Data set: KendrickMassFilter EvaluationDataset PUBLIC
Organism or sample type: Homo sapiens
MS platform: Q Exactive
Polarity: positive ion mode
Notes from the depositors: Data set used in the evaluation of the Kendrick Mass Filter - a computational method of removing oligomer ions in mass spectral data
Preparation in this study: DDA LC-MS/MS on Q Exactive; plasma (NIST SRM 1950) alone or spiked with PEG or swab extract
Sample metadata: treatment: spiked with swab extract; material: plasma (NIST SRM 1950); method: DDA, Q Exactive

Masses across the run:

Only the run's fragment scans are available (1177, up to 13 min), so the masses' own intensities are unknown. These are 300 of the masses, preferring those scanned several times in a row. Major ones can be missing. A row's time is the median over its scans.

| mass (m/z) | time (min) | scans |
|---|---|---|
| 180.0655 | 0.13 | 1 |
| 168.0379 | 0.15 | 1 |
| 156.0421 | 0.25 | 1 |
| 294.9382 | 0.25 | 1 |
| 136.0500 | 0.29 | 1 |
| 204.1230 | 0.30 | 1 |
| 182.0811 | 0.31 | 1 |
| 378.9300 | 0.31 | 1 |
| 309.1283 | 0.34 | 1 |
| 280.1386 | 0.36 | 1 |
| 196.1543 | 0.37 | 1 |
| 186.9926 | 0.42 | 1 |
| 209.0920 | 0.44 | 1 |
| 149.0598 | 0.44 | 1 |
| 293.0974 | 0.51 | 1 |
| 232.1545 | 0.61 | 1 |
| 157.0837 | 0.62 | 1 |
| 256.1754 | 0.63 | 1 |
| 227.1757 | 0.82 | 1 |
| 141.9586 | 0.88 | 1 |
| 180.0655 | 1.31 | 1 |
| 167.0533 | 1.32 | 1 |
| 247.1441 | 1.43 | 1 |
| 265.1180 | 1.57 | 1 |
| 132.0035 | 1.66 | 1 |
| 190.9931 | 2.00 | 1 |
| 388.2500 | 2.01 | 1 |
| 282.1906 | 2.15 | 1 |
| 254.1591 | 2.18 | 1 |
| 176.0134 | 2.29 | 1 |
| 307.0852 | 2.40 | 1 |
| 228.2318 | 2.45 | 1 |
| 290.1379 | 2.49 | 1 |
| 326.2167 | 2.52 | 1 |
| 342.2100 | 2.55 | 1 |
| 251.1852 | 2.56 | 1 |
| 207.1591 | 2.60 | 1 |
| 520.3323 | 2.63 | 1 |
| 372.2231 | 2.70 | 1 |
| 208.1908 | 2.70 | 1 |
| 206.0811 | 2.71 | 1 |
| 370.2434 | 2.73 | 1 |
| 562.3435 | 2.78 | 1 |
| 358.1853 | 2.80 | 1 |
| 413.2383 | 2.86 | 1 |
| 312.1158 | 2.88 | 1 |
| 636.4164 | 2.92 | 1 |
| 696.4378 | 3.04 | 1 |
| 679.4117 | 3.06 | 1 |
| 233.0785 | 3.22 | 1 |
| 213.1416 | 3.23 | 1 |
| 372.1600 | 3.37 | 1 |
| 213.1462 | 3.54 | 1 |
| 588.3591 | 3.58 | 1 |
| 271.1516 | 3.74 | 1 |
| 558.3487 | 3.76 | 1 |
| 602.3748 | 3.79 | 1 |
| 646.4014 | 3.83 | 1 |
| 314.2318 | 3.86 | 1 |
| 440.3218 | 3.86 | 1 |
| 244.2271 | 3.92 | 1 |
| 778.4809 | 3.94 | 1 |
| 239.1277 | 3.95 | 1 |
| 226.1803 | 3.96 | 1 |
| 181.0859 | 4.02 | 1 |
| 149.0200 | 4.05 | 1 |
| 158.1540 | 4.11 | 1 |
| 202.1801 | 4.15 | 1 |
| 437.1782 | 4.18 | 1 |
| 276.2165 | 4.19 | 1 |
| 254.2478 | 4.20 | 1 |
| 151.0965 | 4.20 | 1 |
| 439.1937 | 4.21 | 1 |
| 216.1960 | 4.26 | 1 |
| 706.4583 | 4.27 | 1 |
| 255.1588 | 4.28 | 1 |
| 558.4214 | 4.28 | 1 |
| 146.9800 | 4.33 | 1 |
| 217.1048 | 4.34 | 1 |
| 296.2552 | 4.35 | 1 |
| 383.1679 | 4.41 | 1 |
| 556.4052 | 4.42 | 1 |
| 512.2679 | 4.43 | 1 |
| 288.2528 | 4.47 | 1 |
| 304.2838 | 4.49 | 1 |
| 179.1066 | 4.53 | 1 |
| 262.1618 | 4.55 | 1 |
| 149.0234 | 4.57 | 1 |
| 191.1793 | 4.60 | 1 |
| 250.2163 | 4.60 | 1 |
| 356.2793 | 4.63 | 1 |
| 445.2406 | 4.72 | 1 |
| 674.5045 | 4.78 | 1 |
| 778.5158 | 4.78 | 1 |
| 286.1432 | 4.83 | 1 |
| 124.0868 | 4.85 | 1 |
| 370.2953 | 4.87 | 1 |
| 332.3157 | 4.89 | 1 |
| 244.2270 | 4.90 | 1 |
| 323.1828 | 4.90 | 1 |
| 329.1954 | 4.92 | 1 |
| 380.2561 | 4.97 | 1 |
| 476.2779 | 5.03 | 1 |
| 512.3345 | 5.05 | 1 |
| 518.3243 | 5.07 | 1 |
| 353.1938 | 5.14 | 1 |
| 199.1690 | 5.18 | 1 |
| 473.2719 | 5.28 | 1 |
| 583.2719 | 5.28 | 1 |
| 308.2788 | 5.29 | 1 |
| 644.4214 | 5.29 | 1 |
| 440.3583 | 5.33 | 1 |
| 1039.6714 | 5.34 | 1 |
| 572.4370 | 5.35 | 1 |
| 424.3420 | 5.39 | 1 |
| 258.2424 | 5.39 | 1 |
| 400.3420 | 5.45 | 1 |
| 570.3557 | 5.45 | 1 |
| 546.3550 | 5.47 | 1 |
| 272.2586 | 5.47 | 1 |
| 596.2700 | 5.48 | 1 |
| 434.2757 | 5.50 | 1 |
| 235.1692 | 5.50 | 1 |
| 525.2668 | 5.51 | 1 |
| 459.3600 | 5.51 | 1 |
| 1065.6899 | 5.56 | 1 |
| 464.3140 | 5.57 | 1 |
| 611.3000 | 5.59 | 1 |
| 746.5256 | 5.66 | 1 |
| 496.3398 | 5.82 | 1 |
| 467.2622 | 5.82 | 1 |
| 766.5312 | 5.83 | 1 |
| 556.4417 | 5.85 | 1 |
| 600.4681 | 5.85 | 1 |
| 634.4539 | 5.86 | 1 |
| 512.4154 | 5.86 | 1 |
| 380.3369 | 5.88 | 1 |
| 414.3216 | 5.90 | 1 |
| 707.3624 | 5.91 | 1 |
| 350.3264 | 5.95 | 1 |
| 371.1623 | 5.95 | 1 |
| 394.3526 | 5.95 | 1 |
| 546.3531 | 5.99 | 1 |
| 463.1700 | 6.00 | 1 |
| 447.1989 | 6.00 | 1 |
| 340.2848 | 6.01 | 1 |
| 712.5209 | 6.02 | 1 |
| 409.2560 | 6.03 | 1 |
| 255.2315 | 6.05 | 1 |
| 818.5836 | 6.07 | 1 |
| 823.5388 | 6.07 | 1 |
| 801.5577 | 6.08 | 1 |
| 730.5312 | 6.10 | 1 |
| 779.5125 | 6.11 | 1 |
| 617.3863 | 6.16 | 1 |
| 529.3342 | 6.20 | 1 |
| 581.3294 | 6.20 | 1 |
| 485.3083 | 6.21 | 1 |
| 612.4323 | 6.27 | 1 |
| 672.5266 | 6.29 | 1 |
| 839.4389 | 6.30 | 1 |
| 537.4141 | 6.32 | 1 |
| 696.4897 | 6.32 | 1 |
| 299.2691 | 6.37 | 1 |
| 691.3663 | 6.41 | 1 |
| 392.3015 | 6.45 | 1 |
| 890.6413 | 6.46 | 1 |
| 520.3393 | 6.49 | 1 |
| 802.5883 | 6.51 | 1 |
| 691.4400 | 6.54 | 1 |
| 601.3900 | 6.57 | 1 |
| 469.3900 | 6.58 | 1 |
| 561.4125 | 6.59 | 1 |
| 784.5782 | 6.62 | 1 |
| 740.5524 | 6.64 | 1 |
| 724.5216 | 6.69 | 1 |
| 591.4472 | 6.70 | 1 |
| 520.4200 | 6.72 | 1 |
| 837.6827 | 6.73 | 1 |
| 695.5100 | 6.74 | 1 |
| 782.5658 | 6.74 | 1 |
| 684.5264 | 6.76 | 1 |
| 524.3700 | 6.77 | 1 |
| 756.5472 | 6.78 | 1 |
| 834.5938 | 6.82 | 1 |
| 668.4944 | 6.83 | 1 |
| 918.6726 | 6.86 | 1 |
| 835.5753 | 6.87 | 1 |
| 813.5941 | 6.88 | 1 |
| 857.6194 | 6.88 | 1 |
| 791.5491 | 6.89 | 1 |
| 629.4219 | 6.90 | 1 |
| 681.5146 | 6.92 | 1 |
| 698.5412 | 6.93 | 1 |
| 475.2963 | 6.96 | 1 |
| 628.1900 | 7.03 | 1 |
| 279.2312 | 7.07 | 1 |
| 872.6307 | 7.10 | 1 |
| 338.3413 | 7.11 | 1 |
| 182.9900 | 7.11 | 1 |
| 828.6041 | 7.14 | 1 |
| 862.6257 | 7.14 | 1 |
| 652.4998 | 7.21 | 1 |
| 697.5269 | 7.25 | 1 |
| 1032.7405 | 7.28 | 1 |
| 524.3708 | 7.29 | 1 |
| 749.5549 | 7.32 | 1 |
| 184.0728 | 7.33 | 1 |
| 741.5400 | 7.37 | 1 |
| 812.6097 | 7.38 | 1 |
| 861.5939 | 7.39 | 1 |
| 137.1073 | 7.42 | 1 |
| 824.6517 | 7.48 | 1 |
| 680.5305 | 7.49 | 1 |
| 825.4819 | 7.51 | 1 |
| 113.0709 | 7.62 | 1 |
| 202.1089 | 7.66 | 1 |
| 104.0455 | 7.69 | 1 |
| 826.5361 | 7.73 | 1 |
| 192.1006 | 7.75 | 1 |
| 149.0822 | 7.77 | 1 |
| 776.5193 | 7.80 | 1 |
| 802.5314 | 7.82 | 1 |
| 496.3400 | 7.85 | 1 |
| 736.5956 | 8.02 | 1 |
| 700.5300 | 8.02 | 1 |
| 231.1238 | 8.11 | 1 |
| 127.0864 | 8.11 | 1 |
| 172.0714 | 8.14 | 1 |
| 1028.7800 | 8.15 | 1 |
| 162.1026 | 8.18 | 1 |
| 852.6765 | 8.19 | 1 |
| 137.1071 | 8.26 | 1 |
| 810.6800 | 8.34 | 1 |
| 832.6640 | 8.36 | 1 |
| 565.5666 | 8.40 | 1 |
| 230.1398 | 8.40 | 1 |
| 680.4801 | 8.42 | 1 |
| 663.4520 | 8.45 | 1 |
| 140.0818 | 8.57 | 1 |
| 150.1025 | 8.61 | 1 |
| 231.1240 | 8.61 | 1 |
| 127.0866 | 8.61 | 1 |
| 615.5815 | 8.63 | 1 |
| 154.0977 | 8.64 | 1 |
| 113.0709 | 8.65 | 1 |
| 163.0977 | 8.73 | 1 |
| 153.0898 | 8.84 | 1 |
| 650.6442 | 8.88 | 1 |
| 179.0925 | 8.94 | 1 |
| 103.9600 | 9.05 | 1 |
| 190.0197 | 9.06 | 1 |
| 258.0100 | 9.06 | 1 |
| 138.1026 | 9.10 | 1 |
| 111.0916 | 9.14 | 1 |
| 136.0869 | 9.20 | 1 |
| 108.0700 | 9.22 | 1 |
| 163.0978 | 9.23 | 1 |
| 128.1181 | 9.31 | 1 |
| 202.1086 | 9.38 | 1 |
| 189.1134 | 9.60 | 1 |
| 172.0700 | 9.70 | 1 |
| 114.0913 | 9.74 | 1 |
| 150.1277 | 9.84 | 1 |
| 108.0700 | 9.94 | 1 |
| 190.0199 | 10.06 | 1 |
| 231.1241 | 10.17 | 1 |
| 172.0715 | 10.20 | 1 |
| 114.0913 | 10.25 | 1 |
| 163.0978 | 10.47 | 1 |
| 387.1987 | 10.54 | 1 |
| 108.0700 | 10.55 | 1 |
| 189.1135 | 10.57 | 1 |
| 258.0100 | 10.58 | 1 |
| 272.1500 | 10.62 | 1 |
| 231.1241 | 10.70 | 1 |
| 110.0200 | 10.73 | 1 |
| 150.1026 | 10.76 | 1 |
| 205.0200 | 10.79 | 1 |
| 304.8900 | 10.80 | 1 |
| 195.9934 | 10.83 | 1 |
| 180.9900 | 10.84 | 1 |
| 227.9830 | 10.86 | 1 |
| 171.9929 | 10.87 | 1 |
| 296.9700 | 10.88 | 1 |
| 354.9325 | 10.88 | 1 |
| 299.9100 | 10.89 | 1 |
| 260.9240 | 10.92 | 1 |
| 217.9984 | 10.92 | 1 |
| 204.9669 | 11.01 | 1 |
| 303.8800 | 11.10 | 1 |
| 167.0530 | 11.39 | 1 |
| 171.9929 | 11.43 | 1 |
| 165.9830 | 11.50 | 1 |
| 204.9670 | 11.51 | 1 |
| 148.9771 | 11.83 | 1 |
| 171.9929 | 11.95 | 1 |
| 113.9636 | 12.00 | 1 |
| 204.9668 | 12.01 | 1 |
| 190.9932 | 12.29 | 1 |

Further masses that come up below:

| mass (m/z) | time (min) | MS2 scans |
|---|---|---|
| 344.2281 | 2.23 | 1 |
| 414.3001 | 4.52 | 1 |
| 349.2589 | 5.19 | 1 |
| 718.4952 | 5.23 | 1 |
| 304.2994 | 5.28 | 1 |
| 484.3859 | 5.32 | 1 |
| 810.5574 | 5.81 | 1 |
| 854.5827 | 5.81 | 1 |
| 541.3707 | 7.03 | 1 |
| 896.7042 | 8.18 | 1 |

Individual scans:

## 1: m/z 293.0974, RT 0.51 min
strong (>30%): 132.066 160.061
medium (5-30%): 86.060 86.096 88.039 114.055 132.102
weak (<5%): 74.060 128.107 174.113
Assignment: Putatively EDTA (C10H16N2O8, [M+H]+): O=C(O)CN(CCN(CC(=O)O)CC(=O)O)CC(=O)O.
Fragment ions: 74.060: C3H8NO+; 86.060: C4H8NO+; 88.039: C3H6NO2+; 114.055: C5H8NO2+; 132.066: C5H10NO3+; 160.061: C6H10NO4+ (piece *CCN(CC(=O)O)CC(=O)O)

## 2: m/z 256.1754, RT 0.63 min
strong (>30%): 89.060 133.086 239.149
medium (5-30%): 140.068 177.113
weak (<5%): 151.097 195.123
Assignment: Best structure, with high confidence: pentaethylene glycol, OCCOCCOCCOCCOCCO (C10H22O6, [M+NH4]+). Estimated probability 0.91.
Chance of each structure for C10H22O6 [M+NH4]+: pentaethylene glycol, OCCOCCOCCOCCOCCO 91%; not listed 9%
Fragment ions: 89.060: C4H9O2+ (piece *CCOCCO); 133.086: C6H13O3+ (piece *CCOCCOCCO); 151.097: C6H15O4+ (piece *OCCOCCOCCO); 177.113: C8H17O4+ (piece *CCOCCOCCOCCO); 195.123: C8H19O5+ (piece *OCCOCCOCCOCCO); 239.149: C10H23O6+ loss of NH3

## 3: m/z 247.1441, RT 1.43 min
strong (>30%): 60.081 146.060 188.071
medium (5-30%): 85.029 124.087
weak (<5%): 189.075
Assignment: Hypaphorine, C14H18N2O2, [M+H]+, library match (level 2). SMILES C[N+](C)(C)C(Cc1c[nH]c2ccccc12)C(=O)[O-].
Fragment ions: 60.081: C3H10N+ protonated trimethylamine; 146.060: C9H8NO+; 188.071: C11H10NO2+ loss of C3H9N

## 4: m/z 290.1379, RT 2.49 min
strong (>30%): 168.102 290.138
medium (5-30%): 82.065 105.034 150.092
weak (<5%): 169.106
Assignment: C16H19NO4, seen as [M+H]+. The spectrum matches Benzoylecgonine, CN1C2CCC1C(C(=O)O)C(OC(=O)c1ccccc1)C2 (MSI level 2).
Fragment ions: 82.065: C5H8N+; 105.034: C7H5O+ benzoyl; 150.092: C9H12NO+; 168.102: C9H14NO2+ (piece *C1CC2CCC(C1C(=O)O)N2C); 290.138: precursor

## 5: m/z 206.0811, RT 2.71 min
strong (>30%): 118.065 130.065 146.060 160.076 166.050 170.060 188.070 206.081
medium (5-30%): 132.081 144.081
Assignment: Level 2: Indolelactic acid | C11H11NO3 | [M+H]+ | O=C(O)C(O)Cc1c[nH]c2ccccc12.
Fragment ions: 118.065: C8H8N+ (piece *c1c[nH]c2ccccc12); 130.065: C9H8N+ indolylmethyl (quinolinium); 132.081: C9H10N+ (piece *Cc1c[nH]c2ccccc12); 144.081: C10H10N+ loss of CH2O3; 146.060: C9H8NO+ loss of C2H4O2; 160.076: C10H10NO+ loss of CH2O2; 170.060: C11H8NO+ loss of 2 H2O; 188.070: C11H10NO2+ loss of H2O; 206.081: precursor

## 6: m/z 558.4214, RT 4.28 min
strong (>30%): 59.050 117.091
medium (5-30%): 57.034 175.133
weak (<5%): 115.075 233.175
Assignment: Best structure, with high confidence: PPG (9), CC(O)COC(C)COC(C)COC(C)COC(C)COC(C)COC(C)COC(C)COC(C)CO (C27H56O10, [M+NH4]+). Estimated probability 0.97.
Chance of each structure for C27H56O10 [M+NH4]+: PPG (9), CC(O)COC(C)COC(C)COC(C)COC(C)COC(C)COC(C)COC(C)COC(C)CO 97%; not listed 3%
Fragment ions: 57.034: C3H5O+; 59.050: C3H7O+; 115.075: C6H11O2+; 117.091: C6H13O2+; 175.133: C9H19O3+; 233.175: C12H25O4+

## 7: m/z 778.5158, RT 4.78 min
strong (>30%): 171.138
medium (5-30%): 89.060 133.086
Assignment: Likely CCCCCCCC(=O)OCCOCCOCCOCCOCCOCCOCCOCCOCCOCCOCCOCCOCCOCCO (C36H72O16, [M+NH4]+). Estimated probability 0.72.
Chance of each structure for C36H72O16 [M+NH4]+: CCCCCCCC(=O)OCCOCCOCCOCCOCCOCCOCCOCCOCCOCCOCCOCCOCCOCCO 72%; CCCCC(CC)C(=O)OCCOCCOCCOCCOCCOCCOCCOCCOCCOCCOCCOCCOCCOCCO 4%; not listed 24%
Fragment ions: 89.060: C4H9O2+ (piece *CCOCCO); 133.086: C6H13O3+ (piece *CCOCCOCCO); 171.138: C10H19O2+ (piece *CCOC(=O)CCCCCCC)

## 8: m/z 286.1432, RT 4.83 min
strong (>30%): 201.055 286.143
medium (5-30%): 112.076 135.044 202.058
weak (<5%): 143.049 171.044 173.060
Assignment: [M+H]+, C17H19NO3, O=C(C=CC=Cc1ccc2c(c1)OCO2)N1CCCCC1, Piperine [level 2].
Fragment ions: 112.076: C6H10NO+ (piece *C(=O)N1CCCCC1); 135.044: C8H7O2+; 143.049: C10H7O+; 171.044: C11H7O2+; 173.060: C11H9O2+ (piece *C=CC=Cc1ccc2c(c1)OCO2); 201.055: C12H9O3+ (piece *C(=O)C=CC=Cc1ccc2c(c1)OCO2); 286.143: precursor

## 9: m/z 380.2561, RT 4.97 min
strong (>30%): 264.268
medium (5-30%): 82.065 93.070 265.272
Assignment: C18H38NO5P, seen as [M+H]+: SPBP 18:1;O2. Only the carbons, unsaturation and extra oxygens of the chain are known.
Fragment ions: 82.065: C5H8N+; 93.070: C7H9+

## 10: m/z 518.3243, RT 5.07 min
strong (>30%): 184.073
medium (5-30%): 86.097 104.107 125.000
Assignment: LPC 18:3, C26H48NO7P, [M+H]+; lysophosphatidylcholine by its class-specific fragments.
Fragment ions: 86.097: C5H12N+; 104.107: C5H14NO+; 125.000: C2H6O4P+; 184.073: C5H15NO4P+

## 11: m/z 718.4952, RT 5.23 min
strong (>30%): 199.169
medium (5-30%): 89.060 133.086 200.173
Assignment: [M+NH4]+ of C34H68O14; best candidate, uncertain: CCCCCCCCCC(=O)OCCOCCOCCOCCOCCOCCOCCOCCOCCOCCOCCOCCO. Estimated probability 0.62.
Chance of each structure for C34H68O14 [M+NH4]+: CCCCCCCCCC(=O)OCCOCCOCCOCCOCCOCCOCCOCCOCCOCCOCCOCCO 62%; not listed 38%
Fragment ions: 89.060: C4H9O2+; 133.086: C6H13O3+; 199.169: C12H23O2+

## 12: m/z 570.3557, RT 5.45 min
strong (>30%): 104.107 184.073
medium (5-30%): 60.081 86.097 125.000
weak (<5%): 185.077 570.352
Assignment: Level 3: LPC 22:5 | C30H52NO7P | [M+H]+.
Fragment ions: 60.081: C3H10N+; 86.097: C5H12N+; 104.107: C5H14NO+; 125.000: C2H6O4P+; 184.073: C5H15NO4P+; 570.352: precursor

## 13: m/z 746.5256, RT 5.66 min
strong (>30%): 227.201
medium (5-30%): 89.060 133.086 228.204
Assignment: [M+NH4]+ of C36H72O14; probably CCCCCCCCCCCC(=O)OCCOCCOCCOCCOCCOCCOCCOCCOCCOCCOCCOCCO or a near isomer. Estimated probability 0.71.
Fragment ions: 89.060: C4H9O2+; 133.086: C6H13O3+; 227.201: C14H27O2+

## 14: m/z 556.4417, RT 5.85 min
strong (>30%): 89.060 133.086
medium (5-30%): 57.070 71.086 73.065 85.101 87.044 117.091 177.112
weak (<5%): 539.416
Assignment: [M+NH4]+ of C28H58O9; probably Octaethylene glycol monododecyl ether, CCCCCCCCCCCCOCCOCCOCCOCCOCCOCCOCCOCCO or a near isomer. Estimated probability 0.74.
Fragment ions: 57.070: C4H9+; 71.086: C5H11+; 73.065: C4H9O+; 85.101: C6H13+; 87.044: C4H7O2+; 89.060: C4H9O2+; 117.091: C6H13O2+; 133.086: C6H13O3+; 177.112: C8H17O4+; 539.416: C28H59O9+ loss of NH3

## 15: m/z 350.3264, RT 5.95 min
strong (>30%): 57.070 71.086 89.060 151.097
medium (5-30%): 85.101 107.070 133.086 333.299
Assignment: Tentatively 2-[2-(2-tridecoxyethoxy)ethoxy]ethanol, CCCCCCCCCCCCCOCCOCCOCCO or a related isomer (C19H40O4, [M+NH4]+). Estimated probability 0.59.
Fragment ions: 57.070: C4H9+; 71.086: C5H11+; 85.101: C6H13+; 107.070: C4H11O3+; 151.097: C6H15O4+

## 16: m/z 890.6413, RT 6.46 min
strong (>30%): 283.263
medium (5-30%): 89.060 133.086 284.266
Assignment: [M+NH4]+ of C44H88O16; probably CCCCCCCCCCCCCCCC(=O)OCCOCCOCCOCCOCCOCCOCCOCCOCCOCCOCCOCCOCCOCCO or a near isomer. Estimated probability 0.73.
Fragment ions: 89.060: C4H9O2+; 133.086: C6H13O3+; 283.263: C18H35O2+

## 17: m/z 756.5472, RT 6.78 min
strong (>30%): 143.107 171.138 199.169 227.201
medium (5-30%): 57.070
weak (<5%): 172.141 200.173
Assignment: [M+NH4]+ of C38H74O13; best candidate, uncertain: CCCCCCCCCC(=O)OCCOCCOCCOCCOCCOCCOCCOCCOCCOCCOC(=O)CCCCCCC. Estimated probability 0.53.
Chance of each structure for C38H74O13 [M+NH4]+: CCCCCCCCCC(=O)OCCOCCOCCOCCOCCOCCOCCOCCOCCOCCOC(=O)CCCCCCC 53%; CCCCCCCCCCCC(=O)OCCOCCOCCOCCOCCOCCOCCOCCOCCOCCOC(=O)CCCCC 9%; CCCCCCCCCC(=O)OCCOCCOCCOCCOCCOCCOCCOCCOCCOCCOC(=O)C(CC)CCCC 9%; not listed 29%
Fragment ions: 57.070: C4H9+; 143.107: C8H15O2+; 171.138: C10H19O2+; 199.169: C12H23O2+; 227.201: C14H27O2+

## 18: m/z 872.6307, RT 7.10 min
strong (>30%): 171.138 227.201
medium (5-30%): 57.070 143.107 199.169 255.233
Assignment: [M+NH4]+ of C44H86O15; probably CCCCCCCCCCCC(=O)OCCOCCOCCOCCOCCOCCOCCOCCOCCOCCOCCOCCOC(=O)CCCCCCC or a near isomer. Estimated probability 0.74.
Fragment ions: 57.070: C4H9+; 143.107: C8H15O2+; 171.138: C10H19O2+; 199.169: C12H23O2+; 227.201: C14H27O2+

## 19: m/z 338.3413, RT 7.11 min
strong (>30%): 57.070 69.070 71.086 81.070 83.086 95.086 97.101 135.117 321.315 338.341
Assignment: Lipid FA 22:1 amide (C22H43NO, [M+H]+), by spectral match.
Fragment ions: 57.070: C4H9+; 69.070: C5H9+; 71.086: C5H11+; 81.070: C6H9+; 83.086: C6H11+; 95.086: C7H11+; 97.101: C7H13+; 135.117: C10H15+; 321.315: C22H41O+ loss of NH3; 338.341: precursor

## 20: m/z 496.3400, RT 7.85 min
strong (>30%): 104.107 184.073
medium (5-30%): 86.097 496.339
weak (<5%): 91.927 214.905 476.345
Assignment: lysophosphatidylcholine; LPC 16:0; C24H50NO7P; [M+H]+. Branching and the place of the chain on the backbone are not determined.
Fragment ions: 86.097: C5H12N+; 104.107: C5H14NO+; 184.073: C5H15NO4P+; 496.339: precursor

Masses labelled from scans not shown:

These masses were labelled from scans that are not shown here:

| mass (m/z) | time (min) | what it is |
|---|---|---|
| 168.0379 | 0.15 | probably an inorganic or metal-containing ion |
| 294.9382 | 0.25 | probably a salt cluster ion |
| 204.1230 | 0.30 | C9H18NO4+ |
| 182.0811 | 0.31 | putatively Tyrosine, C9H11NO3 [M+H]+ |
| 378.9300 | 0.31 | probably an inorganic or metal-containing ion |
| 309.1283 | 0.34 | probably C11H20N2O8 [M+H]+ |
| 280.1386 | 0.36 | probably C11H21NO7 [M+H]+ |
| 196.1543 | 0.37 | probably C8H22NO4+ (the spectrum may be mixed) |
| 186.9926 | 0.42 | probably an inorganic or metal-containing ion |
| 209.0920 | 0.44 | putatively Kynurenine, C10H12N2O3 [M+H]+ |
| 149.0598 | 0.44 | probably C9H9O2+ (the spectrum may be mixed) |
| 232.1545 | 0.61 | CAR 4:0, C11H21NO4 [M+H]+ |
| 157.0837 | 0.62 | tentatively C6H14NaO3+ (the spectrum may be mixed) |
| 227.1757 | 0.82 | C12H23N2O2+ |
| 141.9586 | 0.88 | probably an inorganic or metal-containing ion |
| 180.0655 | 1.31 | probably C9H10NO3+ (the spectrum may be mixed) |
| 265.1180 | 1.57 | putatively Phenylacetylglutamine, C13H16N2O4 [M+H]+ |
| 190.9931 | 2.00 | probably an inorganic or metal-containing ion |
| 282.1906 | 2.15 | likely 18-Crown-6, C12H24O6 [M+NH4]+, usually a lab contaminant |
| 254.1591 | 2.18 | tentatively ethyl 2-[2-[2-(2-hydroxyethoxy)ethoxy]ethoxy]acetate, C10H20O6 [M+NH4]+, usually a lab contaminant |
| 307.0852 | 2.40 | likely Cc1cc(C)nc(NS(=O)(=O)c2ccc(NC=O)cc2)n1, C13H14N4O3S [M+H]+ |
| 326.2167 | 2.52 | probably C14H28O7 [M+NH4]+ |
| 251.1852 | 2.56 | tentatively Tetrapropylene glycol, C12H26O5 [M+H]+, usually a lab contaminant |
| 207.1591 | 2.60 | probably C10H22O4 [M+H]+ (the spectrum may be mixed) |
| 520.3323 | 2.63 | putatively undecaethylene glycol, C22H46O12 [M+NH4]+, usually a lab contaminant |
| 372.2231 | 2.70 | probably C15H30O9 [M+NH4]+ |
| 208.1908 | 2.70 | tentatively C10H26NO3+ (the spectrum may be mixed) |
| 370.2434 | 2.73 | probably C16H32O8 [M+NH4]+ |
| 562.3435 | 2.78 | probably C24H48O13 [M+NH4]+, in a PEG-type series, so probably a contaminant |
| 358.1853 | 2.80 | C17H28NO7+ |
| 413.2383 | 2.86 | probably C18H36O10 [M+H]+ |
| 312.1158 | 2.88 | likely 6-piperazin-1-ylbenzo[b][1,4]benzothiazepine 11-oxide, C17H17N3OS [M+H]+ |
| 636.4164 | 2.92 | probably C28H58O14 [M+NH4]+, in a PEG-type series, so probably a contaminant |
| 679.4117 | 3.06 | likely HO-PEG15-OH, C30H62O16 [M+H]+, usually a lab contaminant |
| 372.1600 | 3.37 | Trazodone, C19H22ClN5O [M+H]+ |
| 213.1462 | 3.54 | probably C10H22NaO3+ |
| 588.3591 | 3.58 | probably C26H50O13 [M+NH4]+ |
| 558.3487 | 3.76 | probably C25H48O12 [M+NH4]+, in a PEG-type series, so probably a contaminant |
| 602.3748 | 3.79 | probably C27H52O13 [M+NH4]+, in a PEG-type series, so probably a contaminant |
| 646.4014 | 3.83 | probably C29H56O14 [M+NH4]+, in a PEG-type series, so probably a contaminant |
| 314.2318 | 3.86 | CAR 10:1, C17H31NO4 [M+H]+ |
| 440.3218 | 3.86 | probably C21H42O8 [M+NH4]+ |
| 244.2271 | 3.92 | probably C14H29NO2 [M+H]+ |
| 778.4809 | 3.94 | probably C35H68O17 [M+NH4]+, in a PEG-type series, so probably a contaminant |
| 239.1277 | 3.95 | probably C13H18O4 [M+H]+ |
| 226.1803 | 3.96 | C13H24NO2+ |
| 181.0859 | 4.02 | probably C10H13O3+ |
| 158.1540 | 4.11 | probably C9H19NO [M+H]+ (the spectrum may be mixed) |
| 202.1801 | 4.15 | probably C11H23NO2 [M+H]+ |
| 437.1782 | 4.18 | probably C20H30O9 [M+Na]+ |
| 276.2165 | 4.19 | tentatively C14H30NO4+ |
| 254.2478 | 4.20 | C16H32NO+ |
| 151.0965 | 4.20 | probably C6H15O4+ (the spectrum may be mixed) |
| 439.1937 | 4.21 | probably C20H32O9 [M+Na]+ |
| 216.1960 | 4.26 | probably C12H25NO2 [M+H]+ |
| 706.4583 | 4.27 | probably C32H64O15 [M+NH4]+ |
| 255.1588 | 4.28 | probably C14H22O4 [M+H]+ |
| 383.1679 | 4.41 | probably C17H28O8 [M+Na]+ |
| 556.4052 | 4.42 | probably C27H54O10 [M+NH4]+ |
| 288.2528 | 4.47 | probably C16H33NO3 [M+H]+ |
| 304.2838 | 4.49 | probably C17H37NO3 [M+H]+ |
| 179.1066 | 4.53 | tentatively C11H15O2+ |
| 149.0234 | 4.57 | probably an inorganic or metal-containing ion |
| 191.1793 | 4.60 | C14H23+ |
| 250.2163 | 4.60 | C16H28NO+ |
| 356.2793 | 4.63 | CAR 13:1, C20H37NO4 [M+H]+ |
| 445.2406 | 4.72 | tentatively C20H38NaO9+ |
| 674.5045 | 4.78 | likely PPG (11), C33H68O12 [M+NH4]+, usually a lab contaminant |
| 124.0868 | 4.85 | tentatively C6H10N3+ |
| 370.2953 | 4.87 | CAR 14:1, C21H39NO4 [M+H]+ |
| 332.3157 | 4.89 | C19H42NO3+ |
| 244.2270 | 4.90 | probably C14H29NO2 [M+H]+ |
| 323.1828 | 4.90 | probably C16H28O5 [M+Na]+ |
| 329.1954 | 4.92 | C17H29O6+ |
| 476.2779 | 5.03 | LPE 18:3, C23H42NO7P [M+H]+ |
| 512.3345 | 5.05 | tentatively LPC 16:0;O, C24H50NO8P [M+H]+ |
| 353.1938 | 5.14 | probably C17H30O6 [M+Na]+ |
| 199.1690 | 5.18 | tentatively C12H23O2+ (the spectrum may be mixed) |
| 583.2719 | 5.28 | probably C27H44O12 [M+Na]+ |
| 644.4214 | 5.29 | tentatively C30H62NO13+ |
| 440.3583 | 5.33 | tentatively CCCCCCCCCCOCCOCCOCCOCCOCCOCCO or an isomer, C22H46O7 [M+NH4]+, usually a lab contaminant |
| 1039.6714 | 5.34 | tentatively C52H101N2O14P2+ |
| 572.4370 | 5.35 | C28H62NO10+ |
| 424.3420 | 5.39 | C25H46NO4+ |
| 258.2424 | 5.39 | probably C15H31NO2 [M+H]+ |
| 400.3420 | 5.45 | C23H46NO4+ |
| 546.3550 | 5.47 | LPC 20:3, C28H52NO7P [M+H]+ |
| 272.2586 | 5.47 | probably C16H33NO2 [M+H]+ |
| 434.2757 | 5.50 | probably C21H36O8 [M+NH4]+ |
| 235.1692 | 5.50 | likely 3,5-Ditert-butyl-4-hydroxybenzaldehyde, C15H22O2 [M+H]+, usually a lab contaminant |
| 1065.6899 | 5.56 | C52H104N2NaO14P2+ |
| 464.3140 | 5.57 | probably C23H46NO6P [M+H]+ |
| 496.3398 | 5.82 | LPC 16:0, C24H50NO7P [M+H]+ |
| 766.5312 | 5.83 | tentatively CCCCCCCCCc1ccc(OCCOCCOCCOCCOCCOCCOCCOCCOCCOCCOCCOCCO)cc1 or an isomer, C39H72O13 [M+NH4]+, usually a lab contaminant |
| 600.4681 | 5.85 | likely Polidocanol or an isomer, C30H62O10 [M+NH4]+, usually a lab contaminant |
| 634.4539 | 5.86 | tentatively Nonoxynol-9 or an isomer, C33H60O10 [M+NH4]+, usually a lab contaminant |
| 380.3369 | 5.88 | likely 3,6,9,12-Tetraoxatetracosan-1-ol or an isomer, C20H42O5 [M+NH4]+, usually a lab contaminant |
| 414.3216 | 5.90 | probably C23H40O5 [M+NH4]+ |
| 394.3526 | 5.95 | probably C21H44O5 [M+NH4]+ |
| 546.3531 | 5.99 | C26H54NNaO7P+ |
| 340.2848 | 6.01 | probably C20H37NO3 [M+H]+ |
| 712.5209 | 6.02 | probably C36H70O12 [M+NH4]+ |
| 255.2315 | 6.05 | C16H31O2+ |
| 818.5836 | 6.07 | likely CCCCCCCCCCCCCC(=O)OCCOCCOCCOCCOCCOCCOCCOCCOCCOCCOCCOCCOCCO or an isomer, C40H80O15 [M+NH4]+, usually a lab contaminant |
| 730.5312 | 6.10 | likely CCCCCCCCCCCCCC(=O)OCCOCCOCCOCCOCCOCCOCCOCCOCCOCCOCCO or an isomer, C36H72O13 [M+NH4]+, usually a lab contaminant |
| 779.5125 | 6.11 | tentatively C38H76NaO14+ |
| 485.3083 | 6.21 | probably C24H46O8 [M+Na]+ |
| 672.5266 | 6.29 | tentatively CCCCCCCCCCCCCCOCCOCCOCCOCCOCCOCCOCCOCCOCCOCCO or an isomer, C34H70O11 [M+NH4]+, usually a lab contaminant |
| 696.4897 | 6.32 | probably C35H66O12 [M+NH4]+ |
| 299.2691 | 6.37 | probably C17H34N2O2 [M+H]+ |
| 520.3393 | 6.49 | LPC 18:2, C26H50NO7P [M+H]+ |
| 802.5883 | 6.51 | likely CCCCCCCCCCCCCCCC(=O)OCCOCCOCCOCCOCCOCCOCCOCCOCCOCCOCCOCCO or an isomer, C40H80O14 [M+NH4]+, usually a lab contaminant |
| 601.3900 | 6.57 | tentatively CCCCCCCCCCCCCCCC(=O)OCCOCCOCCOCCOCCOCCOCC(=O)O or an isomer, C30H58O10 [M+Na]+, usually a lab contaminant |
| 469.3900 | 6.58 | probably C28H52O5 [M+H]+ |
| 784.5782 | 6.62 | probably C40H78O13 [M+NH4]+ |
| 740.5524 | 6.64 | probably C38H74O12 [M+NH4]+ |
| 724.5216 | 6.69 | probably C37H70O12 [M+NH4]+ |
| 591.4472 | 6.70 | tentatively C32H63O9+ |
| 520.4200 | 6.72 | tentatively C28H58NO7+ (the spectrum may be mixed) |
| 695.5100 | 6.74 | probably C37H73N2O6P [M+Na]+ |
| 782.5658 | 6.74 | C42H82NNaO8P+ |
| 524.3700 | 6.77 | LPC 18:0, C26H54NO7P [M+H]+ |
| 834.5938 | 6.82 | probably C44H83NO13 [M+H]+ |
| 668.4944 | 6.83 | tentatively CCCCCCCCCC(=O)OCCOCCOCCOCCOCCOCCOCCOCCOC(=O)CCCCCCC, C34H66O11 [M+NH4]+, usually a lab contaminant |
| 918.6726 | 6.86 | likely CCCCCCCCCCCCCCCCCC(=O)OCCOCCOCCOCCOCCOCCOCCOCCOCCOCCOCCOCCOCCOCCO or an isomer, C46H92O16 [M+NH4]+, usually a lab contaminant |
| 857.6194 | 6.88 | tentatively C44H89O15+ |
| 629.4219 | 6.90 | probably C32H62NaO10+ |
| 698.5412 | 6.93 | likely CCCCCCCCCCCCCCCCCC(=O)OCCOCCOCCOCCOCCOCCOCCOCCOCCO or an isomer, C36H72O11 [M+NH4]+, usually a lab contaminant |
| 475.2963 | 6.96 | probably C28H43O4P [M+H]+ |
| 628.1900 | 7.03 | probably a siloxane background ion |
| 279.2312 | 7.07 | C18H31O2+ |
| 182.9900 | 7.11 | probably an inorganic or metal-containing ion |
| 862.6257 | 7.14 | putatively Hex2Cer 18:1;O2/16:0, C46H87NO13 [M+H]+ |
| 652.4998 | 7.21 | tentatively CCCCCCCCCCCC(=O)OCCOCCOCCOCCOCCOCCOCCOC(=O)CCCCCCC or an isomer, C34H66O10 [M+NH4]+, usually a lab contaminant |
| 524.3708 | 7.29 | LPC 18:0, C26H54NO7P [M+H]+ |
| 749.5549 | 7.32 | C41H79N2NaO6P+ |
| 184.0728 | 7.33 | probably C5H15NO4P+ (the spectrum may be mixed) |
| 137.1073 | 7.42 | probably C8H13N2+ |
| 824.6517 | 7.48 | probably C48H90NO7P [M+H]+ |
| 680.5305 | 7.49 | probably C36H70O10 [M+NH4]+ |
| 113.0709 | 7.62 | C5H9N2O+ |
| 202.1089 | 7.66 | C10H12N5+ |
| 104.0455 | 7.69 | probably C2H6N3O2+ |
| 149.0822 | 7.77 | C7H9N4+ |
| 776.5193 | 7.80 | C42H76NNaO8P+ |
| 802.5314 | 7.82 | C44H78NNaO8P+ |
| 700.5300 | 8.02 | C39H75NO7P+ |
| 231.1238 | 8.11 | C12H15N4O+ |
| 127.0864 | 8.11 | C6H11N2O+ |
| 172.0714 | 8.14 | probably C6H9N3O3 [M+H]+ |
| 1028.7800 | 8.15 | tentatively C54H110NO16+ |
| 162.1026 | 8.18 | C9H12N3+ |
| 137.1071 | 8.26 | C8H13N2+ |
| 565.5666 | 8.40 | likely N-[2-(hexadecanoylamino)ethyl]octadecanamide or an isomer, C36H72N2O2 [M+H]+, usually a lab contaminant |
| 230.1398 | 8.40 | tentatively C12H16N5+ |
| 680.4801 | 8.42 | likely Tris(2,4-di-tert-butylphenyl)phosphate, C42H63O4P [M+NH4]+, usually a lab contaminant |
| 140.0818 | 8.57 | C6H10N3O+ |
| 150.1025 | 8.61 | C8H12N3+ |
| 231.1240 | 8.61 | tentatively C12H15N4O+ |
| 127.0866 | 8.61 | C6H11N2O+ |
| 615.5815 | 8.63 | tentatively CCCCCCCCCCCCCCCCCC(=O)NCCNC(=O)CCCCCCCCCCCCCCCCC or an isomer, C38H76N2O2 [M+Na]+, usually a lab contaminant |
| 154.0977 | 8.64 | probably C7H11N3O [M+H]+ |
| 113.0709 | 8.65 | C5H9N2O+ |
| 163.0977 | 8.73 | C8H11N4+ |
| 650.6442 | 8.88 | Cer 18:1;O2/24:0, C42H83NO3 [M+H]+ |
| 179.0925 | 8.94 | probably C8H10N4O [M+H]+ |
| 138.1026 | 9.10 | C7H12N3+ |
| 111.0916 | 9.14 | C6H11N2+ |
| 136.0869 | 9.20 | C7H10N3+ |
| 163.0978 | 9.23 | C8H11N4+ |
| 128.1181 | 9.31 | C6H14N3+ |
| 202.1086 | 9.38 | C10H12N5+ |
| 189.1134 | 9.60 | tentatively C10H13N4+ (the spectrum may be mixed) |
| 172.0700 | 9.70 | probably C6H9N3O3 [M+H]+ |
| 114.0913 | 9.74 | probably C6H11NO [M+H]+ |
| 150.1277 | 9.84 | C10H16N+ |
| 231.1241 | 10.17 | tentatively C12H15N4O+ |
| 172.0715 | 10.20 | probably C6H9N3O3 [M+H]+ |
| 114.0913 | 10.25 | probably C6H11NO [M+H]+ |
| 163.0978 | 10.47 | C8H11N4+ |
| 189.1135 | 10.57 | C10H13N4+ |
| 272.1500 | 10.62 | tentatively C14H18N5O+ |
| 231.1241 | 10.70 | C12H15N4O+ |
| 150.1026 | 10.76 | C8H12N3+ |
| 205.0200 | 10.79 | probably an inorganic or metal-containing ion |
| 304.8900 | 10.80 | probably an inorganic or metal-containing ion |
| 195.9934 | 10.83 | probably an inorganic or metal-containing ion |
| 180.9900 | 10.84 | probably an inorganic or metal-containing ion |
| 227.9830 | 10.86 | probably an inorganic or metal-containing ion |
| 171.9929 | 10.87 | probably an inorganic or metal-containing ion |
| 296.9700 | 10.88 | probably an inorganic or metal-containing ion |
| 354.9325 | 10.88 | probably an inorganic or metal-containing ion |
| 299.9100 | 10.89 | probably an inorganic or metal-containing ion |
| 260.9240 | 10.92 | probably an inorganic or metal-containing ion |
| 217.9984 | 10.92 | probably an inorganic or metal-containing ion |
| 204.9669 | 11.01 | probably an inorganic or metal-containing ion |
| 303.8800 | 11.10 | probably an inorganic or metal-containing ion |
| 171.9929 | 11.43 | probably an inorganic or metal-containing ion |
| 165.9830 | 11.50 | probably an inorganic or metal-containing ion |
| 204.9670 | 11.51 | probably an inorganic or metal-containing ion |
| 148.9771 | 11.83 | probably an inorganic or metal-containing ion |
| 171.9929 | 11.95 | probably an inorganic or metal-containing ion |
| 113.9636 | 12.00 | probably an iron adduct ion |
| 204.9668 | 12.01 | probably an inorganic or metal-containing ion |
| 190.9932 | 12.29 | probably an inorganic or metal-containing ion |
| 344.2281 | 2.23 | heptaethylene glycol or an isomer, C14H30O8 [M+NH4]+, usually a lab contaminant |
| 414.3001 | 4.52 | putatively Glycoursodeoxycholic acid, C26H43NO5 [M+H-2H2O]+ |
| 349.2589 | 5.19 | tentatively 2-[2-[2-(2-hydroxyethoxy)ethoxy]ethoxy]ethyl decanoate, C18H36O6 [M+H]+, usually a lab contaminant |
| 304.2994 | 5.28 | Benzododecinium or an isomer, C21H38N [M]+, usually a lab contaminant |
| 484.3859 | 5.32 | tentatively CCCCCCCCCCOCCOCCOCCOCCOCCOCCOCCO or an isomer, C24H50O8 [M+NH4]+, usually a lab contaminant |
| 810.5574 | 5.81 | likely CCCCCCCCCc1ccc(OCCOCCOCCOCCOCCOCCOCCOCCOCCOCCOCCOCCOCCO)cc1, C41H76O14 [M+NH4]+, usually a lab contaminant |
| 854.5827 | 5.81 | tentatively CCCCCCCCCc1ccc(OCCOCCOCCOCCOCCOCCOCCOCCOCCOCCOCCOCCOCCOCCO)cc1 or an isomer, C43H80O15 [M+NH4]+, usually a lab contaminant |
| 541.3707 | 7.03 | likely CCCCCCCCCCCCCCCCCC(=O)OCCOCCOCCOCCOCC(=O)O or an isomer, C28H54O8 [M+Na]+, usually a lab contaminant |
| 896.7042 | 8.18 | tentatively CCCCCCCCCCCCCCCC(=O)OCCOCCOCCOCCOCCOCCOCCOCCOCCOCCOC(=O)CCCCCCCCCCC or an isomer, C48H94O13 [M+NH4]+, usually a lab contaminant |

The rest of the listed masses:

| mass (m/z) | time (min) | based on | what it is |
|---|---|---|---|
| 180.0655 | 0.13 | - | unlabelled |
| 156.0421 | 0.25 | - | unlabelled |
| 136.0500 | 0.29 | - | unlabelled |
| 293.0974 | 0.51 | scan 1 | putatively EDTA, C10H16N2O8 [M+H]+, usually a lab contaminant |
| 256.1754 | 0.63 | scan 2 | pentaethylene glycol, C10H22O6 [M+NH4]+, usually a lab contaminant |
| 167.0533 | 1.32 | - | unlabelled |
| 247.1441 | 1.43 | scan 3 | putatively Hypaphorine, C14H18N2O2 [M+H]+ |
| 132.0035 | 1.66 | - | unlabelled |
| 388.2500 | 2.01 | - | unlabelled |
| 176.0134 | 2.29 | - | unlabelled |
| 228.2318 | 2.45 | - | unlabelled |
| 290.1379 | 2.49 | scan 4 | putatively Benzoylecgonine, C16H19NO4 [M+H]+ |
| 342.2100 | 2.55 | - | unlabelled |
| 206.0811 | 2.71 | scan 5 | putatively Indolelactic acid, C11H11NO3 [M+H]+ |
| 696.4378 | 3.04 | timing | probably [M+NH4]+ of the molecule that gives 679.4117 (likely HO-PEG15-OH), usually a lab contaminant |
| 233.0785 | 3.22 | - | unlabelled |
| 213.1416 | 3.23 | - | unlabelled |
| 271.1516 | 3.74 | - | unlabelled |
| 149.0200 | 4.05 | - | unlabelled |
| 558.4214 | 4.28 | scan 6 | PPG (9), C27H56O10 [M+NH4]+, usually a lab contaminant |
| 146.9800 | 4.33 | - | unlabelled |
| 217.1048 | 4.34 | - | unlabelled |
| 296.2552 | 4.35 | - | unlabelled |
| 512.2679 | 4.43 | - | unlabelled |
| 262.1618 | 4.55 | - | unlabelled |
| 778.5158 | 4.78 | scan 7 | likely CCCCCCCC(=O)OCCOCCOCCOCCOCCOCCOCCOCCOCCOCCOCCOCCOCCOCCO, C36H72O16 [M+NH4]+, usually a lab contaminant |
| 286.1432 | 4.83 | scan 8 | putatively Piperine, C17H19NO3 [M+H]+ |
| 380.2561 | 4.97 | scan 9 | putatively SPBP 18:1;O2, C18H38NO5P [M+H]+ |
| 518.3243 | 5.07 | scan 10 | LPC 18:3, C26H48NO7P [M+H]+ |
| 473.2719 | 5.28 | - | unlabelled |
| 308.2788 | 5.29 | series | likely a PEG-type polymer or detergent, one of a series with steps of C2H4O |
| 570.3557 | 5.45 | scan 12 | LPC 22:5, C30H52NO7P [M+H]+ |
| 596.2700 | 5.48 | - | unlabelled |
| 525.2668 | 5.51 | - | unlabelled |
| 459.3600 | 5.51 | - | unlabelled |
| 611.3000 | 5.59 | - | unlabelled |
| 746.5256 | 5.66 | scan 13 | likely CCCCCCCCCCCC(=O)OCCOCCOCCOCCOCCOCCOCCOCCOCCOCCOCCOCCO or an isomer, C36H72O14 [M+NH4]+, usually a lab contaminant |
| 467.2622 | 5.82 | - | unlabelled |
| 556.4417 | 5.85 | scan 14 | likely Octaethylene glycol monododecyl ether or an isomer, C28H58O9 [M+NH4]+, usually a lab contaminant |
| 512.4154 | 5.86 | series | likely a PEG-type polymer or detergent, one of a series with steps of C2H4O |
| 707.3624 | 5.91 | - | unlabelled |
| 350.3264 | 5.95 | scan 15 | tentatively 2-[2-(2-tridecoxyethoxy)ethoxy]ethanol or an isomer, C19H40O4 [M+NH4]+, usually a lab contaminant |
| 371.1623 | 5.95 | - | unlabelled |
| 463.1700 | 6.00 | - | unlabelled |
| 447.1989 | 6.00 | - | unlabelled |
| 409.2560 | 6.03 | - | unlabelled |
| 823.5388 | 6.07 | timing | probably [M+Na]+ of the molecule that gives 818.5836 (C40H80O15), usually a lab contaminant |
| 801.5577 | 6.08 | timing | probably [M+H]+ of the molecule that gives 818.5836 (C40H80O15), usually a lab contaminant |
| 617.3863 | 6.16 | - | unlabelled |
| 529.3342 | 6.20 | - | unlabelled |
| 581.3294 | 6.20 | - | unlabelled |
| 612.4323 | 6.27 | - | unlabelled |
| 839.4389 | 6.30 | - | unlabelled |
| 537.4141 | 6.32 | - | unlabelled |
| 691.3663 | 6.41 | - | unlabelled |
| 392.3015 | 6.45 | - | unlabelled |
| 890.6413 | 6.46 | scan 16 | likely CCCCCCCCCCCCCCCC(=O)OCCOCCOCCOCCOCCOCCOCCOCCOCCOCCOCCOCCOCCOCCO or an isomer, C44H88O16 [M+NH4]+, usually a lab contaminant |
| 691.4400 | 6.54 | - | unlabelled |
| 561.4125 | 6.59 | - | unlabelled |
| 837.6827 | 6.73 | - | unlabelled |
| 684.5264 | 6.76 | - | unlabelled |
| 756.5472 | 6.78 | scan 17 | tentatively CCCCCCCCCC(=O)OCCOCCOCCOCCOCCOCCOCCOCCOCCOCCOC(=O)CCCCCCC, C38H74O13 [M+NH4]+, usually a lab contaminant |
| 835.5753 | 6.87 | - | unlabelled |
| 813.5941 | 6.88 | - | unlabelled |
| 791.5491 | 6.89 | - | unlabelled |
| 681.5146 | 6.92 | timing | probably [M+H]+ of the molecule that gives 698.5412 (C36H72O11), usually a lab contaminant |
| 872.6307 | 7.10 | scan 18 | likely CCCCCCCCCCCC(=O)OCCOCCOCCOCCOCCOCCOCCOCCOCCOCCOCCOCCOC(=O)CCCCCCC or an isomer, C44H86O15 [M+NH4]+, usually a lab contaminant |
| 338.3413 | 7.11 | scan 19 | putatively FA 22:1 amide, C22H43NO [M+H]+, usually a lab contaminant |
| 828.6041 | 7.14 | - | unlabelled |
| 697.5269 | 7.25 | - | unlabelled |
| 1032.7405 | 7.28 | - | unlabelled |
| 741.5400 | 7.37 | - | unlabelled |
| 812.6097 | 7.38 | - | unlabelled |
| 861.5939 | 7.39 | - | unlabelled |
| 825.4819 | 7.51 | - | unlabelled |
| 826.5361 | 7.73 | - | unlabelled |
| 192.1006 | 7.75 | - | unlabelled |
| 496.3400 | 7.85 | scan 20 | LPC 16:0, C24H50NO7P [M+H]+ |
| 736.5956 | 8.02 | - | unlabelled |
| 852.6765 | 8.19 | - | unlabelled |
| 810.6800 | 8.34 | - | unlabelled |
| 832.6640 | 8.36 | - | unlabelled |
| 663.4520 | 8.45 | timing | probably [M+H]+ of the molecule that gives 680.4801 (likely Tris(2,4-di-tert-butylphenyl)phosphate), usually a lab contaminant |
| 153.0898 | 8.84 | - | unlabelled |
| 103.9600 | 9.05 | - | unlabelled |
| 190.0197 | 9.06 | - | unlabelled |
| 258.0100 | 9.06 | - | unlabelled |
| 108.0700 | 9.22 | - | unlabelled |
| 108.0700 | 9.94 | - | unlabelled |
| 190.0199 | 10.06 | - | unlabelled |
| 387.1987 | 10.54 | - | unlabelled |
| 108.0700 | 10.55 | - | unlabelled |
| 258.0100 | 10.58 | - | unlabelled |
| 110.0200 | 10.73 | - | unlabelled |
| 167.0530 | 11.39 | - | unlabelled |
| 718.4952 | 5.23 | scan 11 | tentatively CCCCCCCCCC(=O)OCCOCCOCCOCCOCCOCCOCCOCCOCCOCCOCCOCCO, C34H68O14 [M+NH4]+, usually a lab contaminant |

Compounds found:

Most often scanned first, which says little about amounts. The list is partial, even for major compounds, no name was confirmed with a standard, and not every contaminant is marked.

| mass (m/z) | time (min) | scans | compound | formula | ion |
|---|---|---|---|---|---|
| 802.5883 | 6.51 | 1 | likely CCCCCCCCCCCCCCCC(=O)OCCOCCOCCOCCOCCOCCOCCOCCOCCOCCOCCOCCO or an isomer, usually a lab contaminant | C40H80O14 | [M+NH4]+ |
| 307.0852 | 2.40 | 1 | likely Cc1cc(C)nc(NS(=O)(=O)c2ccc(NC=O)cc2)n1 | C13H14N4O3S | [M+H]+ |
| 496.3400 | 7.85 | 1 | LPC 16:0 | C24H50NO7P | [M+H]+ |
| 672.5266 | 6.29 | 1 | tentatively CCCCCCCCCCCCCCOCCOCCOCCOCCOCCOCCOCCOCCOCCOCCO or an isomer, usually a lab contaminant | C34H70O11 | [M+NH4]+ |
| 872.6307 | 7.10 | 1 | likely CCCCCCCCCCCC(=O)OCCOCCOCCOCCOCCOCCOCCOCCOCCOCCOCCOCCOC(=O)CCCCCCC or an isomer, usually a lab contaminant | C44H86O15 | [M+NH4]+ |
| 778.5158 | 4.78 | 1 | likely CCCCCCCC(=O)OCCOCCOCCOCCOCCOCCOCCOCCOCCOCCOCCOCCOCCOCCO, usually a lab contaminant | C36H72O16 | [M+NH4]+ |
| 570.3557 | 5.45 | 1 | LPC 22:5 | C30H52NO7P | [M+H]+ |
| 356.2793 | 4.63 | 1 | CAR 13:1 | C20H37NO4 | [M+H]+ |
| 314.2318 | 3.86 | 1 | CAR 10:1 | C17H31NO4 | [M+H]+ |
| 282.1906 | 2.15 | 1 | likely 18-Crown-6, usually a lab contaminant | C12H24O6 | [M+NH4]+ |
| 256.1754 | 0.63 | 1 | pentaethylene glycol, usually a lab contaminant | C10H22O6 | [M+NH4]+ |
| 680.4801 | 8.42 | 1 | likely Tris(2,4-di-tert-butylphenyl)phosphate, usually a lab contaminant | C42H63O4P | [M+NH4]+ |
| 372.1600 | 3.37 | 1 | Trazodone | C19H22ClN5O | [M+H]+ |
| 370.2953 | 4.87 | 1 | CAR 14:1 | C21H39NO4 | [M+H]+ |
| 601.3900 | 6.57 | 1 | tentatively CCCCCCCCCCCCCCCC(=O)OCCOCCOCCOCCOCCOCCOCC(=O)O or an isomer, usually a lab contaminant | C30H58O10 | [M+Na]+ |
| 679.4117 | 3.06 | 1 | likely HO-PEG15-OH, usually a lab contaminant | C30H62O16 | [M+H]+ |
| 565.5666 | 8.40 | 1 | likely N-[2-(hexadecanoylamino)ethyl]octadecanamide or an isomer, usually a lab contaminant | C36H72N2O2 | [M+H]+ |
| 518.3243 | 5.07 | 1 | LPC 18:3 | C26H48NO7P | [M+H]+ |
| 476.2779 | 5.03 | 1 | LPE 18:3 | C23H42NO7P | [M+H]+ |
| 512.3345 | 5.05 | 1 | tentatively LPC 16:0;O | C24H50NO8P | [M+H]+ |
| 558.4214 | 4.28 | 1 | PPG (9), usually a lab contaminant | C27H56O10 | [M+NH4]+ |
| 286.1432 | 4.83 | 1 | putatively Piperine | C17H19NO3 | [M+H]+ |
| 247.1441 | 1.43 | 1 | putatively Hypaphorine | C14H18N2O2 | [M+H]+ |
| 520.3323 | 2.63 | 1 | putatively undecaethylene glycol, usually a lab contaminant | C22H46O12 | [M+NH4]+ |
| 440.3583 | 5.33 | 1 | tentatively CCCCCCCCCCOCCOCCOCCOCCOCCOCCO or an isomer, usually a lab contaminant | C22H46O7 | [M+NH4]+ |
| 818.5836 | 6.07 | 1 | likely CCCCCCCCCCCCCC(=O)OCCOCCOCCOCCOCCOCCOCCOCCOCCOCCOCCOCCOCCO or an isomer, usually a lab contaminant | C40H80O15 | [M+NH4]+ |
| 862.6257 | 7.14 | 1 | putatively Hex2Cer 18:1;O2/16:0 | C46H87NO13 | [M+H]+ |
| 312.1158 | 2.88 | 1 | likely 6-piperazin-1-ylbenzo[b][1,4]benzothiazepine 11-oxide | C17H17N3OS | [M+H]+ |
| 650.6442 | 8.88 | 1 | Cer 18:1;O2/24:0 | C42H83NO3 | [M+H]+ |
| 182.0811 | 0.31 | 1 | putatively Tyrosine | C9H11NO3 | [M+H]+ |
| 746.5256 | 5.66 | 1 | likely CCCCCCCCCCCC(=O)OCCOCCOCCOCCOCCOCCOCCOCCOCCOCCOCCOCCO or an isomer, usually a lab contaminant | C36H72O14 | [M+NH4]+ |
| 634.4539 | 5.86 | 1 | tentatively Nonoxynol-9 or an isomer, usually a lab contaminant | C33H60O10 | [M+NH4]+ |
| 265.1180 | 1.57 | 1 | putatively Phenylacetylglutamine | C13H16N2O4 | [M+H]+ |
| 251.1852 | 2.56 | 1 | tentatively Tetrapropylene glycol, usually a lab contaminant | C12H26O5 | [M+H]+ |
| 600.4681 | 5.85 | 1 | likely Polidocanol or an isomer, usually a lab contaminant | C30H62O10 | [M+NH4]+ |
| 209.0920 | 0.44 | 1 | putatively Kynurenine | C10H12N2O3 | [M+H]+ |
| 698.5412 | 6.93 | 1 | likely CCCCCCCCCCCCCCCCCC(=O)OCCOCCOCCOCCOCCOCCOCCOCCOCCO or an isomer, usually a lab contaminant | C36H72O11 | [M+NH4]+ |
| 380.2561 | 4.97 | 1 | putatively SPBP 18:1;O2 | C18H38NO5P | [M+H]+ |
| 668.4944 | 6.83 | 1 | tentatively CCCCCCCCCC(=O)OCCOCCOCCOCCOCCOCCOCCOCCOC(=O)CCCCCCC, usually a lab contaminant | C34H66O11 | [M+NH4]+ |
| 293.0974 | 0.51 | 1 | putatively EDTA, usually a lab contaminant | C10H16N2O8 | [M+H]+ |
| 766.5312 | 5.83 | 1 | tentatively CCCCCCCCCc1ccc(OCCOCCOCCOCCOCCOCCOCCOCCOCCOCCOCCOCCO)cc1 or an isomer, usually a lab contaminant | C39H72O13 | [M+NH4]+ |
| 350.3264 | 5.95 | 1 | tentatively 2-[2-(2-tridecoxyethoxy)ethoxy]ethanol or an isomer, usually a lab contaminant | C19H40O4 | [M+NH4]+ |
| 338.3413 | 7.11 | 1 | putatively FA 22:1 amide, usually a lab contaminant | C22H43NO | [M+H]+ |
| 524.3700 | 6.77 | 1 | LPC 18:0 | C26H54NO7P | [M+H]+ |
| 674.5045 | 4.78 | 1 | likely PPG (11), usually a lab contaminant | C33H68O12 | [M+NH4]+ |
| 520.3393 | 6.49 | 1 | LPC 18:2 | C26H50NO7P | [M+H]+ |
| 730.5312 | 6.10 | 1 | likely CCCCCCCCCCCCCC(=O)OCCOCCOCCOCCOCCOCCOCCOCCOCCOCCOCCO or an isomer, usually a lab contaminant | C36H72O13 | [M+NH4]+ |
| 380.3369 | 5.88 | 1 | likely 3,6,9,12-Tetraoxatetracosan-1-ol or an isomer, usually a lab contaminant | C20H42O5 | [M+NH4]+ |
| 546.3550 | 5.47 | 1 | LPC 20:3 | C28H52NO7P | [M+H]+ |
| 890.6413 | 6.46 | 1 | likely CCCCCCCCCCCCCCCC(=O)OCCOCCOCCOCCOCCOCCOCCOCCOCCOCCOCCOCCOCCOCCO or an isomer, usually a lab contaminant | C44H88O16 | [M+NH4]+ |
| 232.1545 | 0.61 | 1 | CAR 4:0 | C11H21NO4 | [M+H]+ |
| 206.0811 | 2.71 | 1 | putatively Indolelactic acid | C11H11NO3 | [M+H]+ |
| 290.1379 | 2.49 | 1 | putatively Benzoylecgonine | C16H19NO4 | [M+H]+ |
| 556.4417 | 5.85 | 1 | likely Octaethylene glycol monododecyl ether or an isomer, usually a lab contaminant | C28H58O9 | [M+NH4]+ |
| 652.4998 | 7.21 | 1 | tentatively CCCCCCCCCCCC(=O)OCCOCCOCCOCCOCCOCCOCCOC(=O)CCCCCCC or an isomer, usually a lab contaminant | C34H66O10 | [M+NH4]+ |
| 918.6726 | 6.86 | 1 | likely CCCCCCCCCCCCCCCCCC(=O)OCCOCCOCCOCCOCCOCCOCCOCCOCCOCCOCCOCCOCCOCCO or an isomer, usually a lab contaminant | C46H92O16 | [M+NH4]+ |
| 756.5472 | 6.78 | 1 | tentatively CCCCCCCCCC(=O)OCCOCCOCCOCCOCCOCCOCCOCCOCCOCCOC(=O)CCCCCCC, usually a lab contaminant | C38H74O13 | [M+NH4]+ |
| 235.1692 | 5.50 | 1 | likely 3,5-Ditert-butyl-4-hydroxybenzaldehyde, usually a lab contaminant | C15H22O2 | [M+H]+ |
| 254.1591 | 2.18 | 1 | tentatively ethyl 2-[2-[2-(2-hydroxyethoxy)ethoxy]ethoxy]acetate, usually a lab contaminant | C10H20O6 | [M+NH4]+ |
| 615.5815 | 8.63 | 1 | tentatively CCCCCCCCCCCCCCCCCC(=O)NCCNC(=O)CCCCCCCCCCCCCCCCC or an isomer, usually a lab contaminant | C38H76N2O2 | [M+Na]+ |
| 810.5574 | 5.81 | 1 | likely CCCCCCCCCc1ccc(OCCOCCOCCOCCOCCOCCOCCOCCOCCOCCOCCOCCOCCO)cc1, usually a lab contaminant | C41H76O14 | [M+NH4]+ |
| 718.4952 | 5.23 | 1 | tentatively CCCCCCCCCC(=O)OCCOCCOCCOCCOCCOCCOCCOCCOCCOCCOCCOCCO, usually a lab contaminant | C34H68O14 | [M+NH4]+ |
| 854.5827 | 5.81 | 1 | tentatively CCCCCCCCCc1ccc(OCCOCCOCCOCCOCCOCCOCCOCCOCCOCCOCCOCCOCCOCCO)cc1 or an isomer, usually a lab contaminant | C43H80O15 | [M+NH4]+ |
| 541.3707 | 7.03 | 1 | likely CCCCCCCCCCCCCCCCCC(=O)OCCOCCOCCOCCOCC(=O)O or an isomer, usually a lab contaminant | C28H54O8 | [M+Na]+ |
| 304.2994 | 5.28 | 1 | Benzododecinium or an isomer, usually a lab contaminant | C21H38N | [M]+ |
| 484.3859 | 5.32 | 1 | tentatively CCCCCCCCCCOCCOCCOCCOCCOCCOCCOCCO or an isomer, usually a lab contaminant | C24H50O8 | [M+NH4]+ |
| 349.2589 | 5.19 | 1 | tentatively 2-[2-[2-(2-hydroxyethoxy)ethoxy]ethoxy]ethyl decanoate, usually a lab contaminant | C18H36O6 | [M+H]+ |
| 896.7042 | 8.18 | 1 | tentatively CCCCCCCCCCCCCCCC(=O)OCCOCCOCCOCCOCCOCCOCCOCCOCCOCCOC(=O)CCCCCCCCCCC or an isomer, usually a lab contaminant | C48H94O13 | [M+NH4]+ |
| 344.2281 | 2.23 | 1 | heptaethylene glycol or an isomer, usually a lab contaminant | C14H30O8 | [M+NH4]+ |
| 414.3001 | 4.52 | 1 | putatively Glycoursodeoxycholic acid | C26H43NO5 | [M+H-2H2O]+ |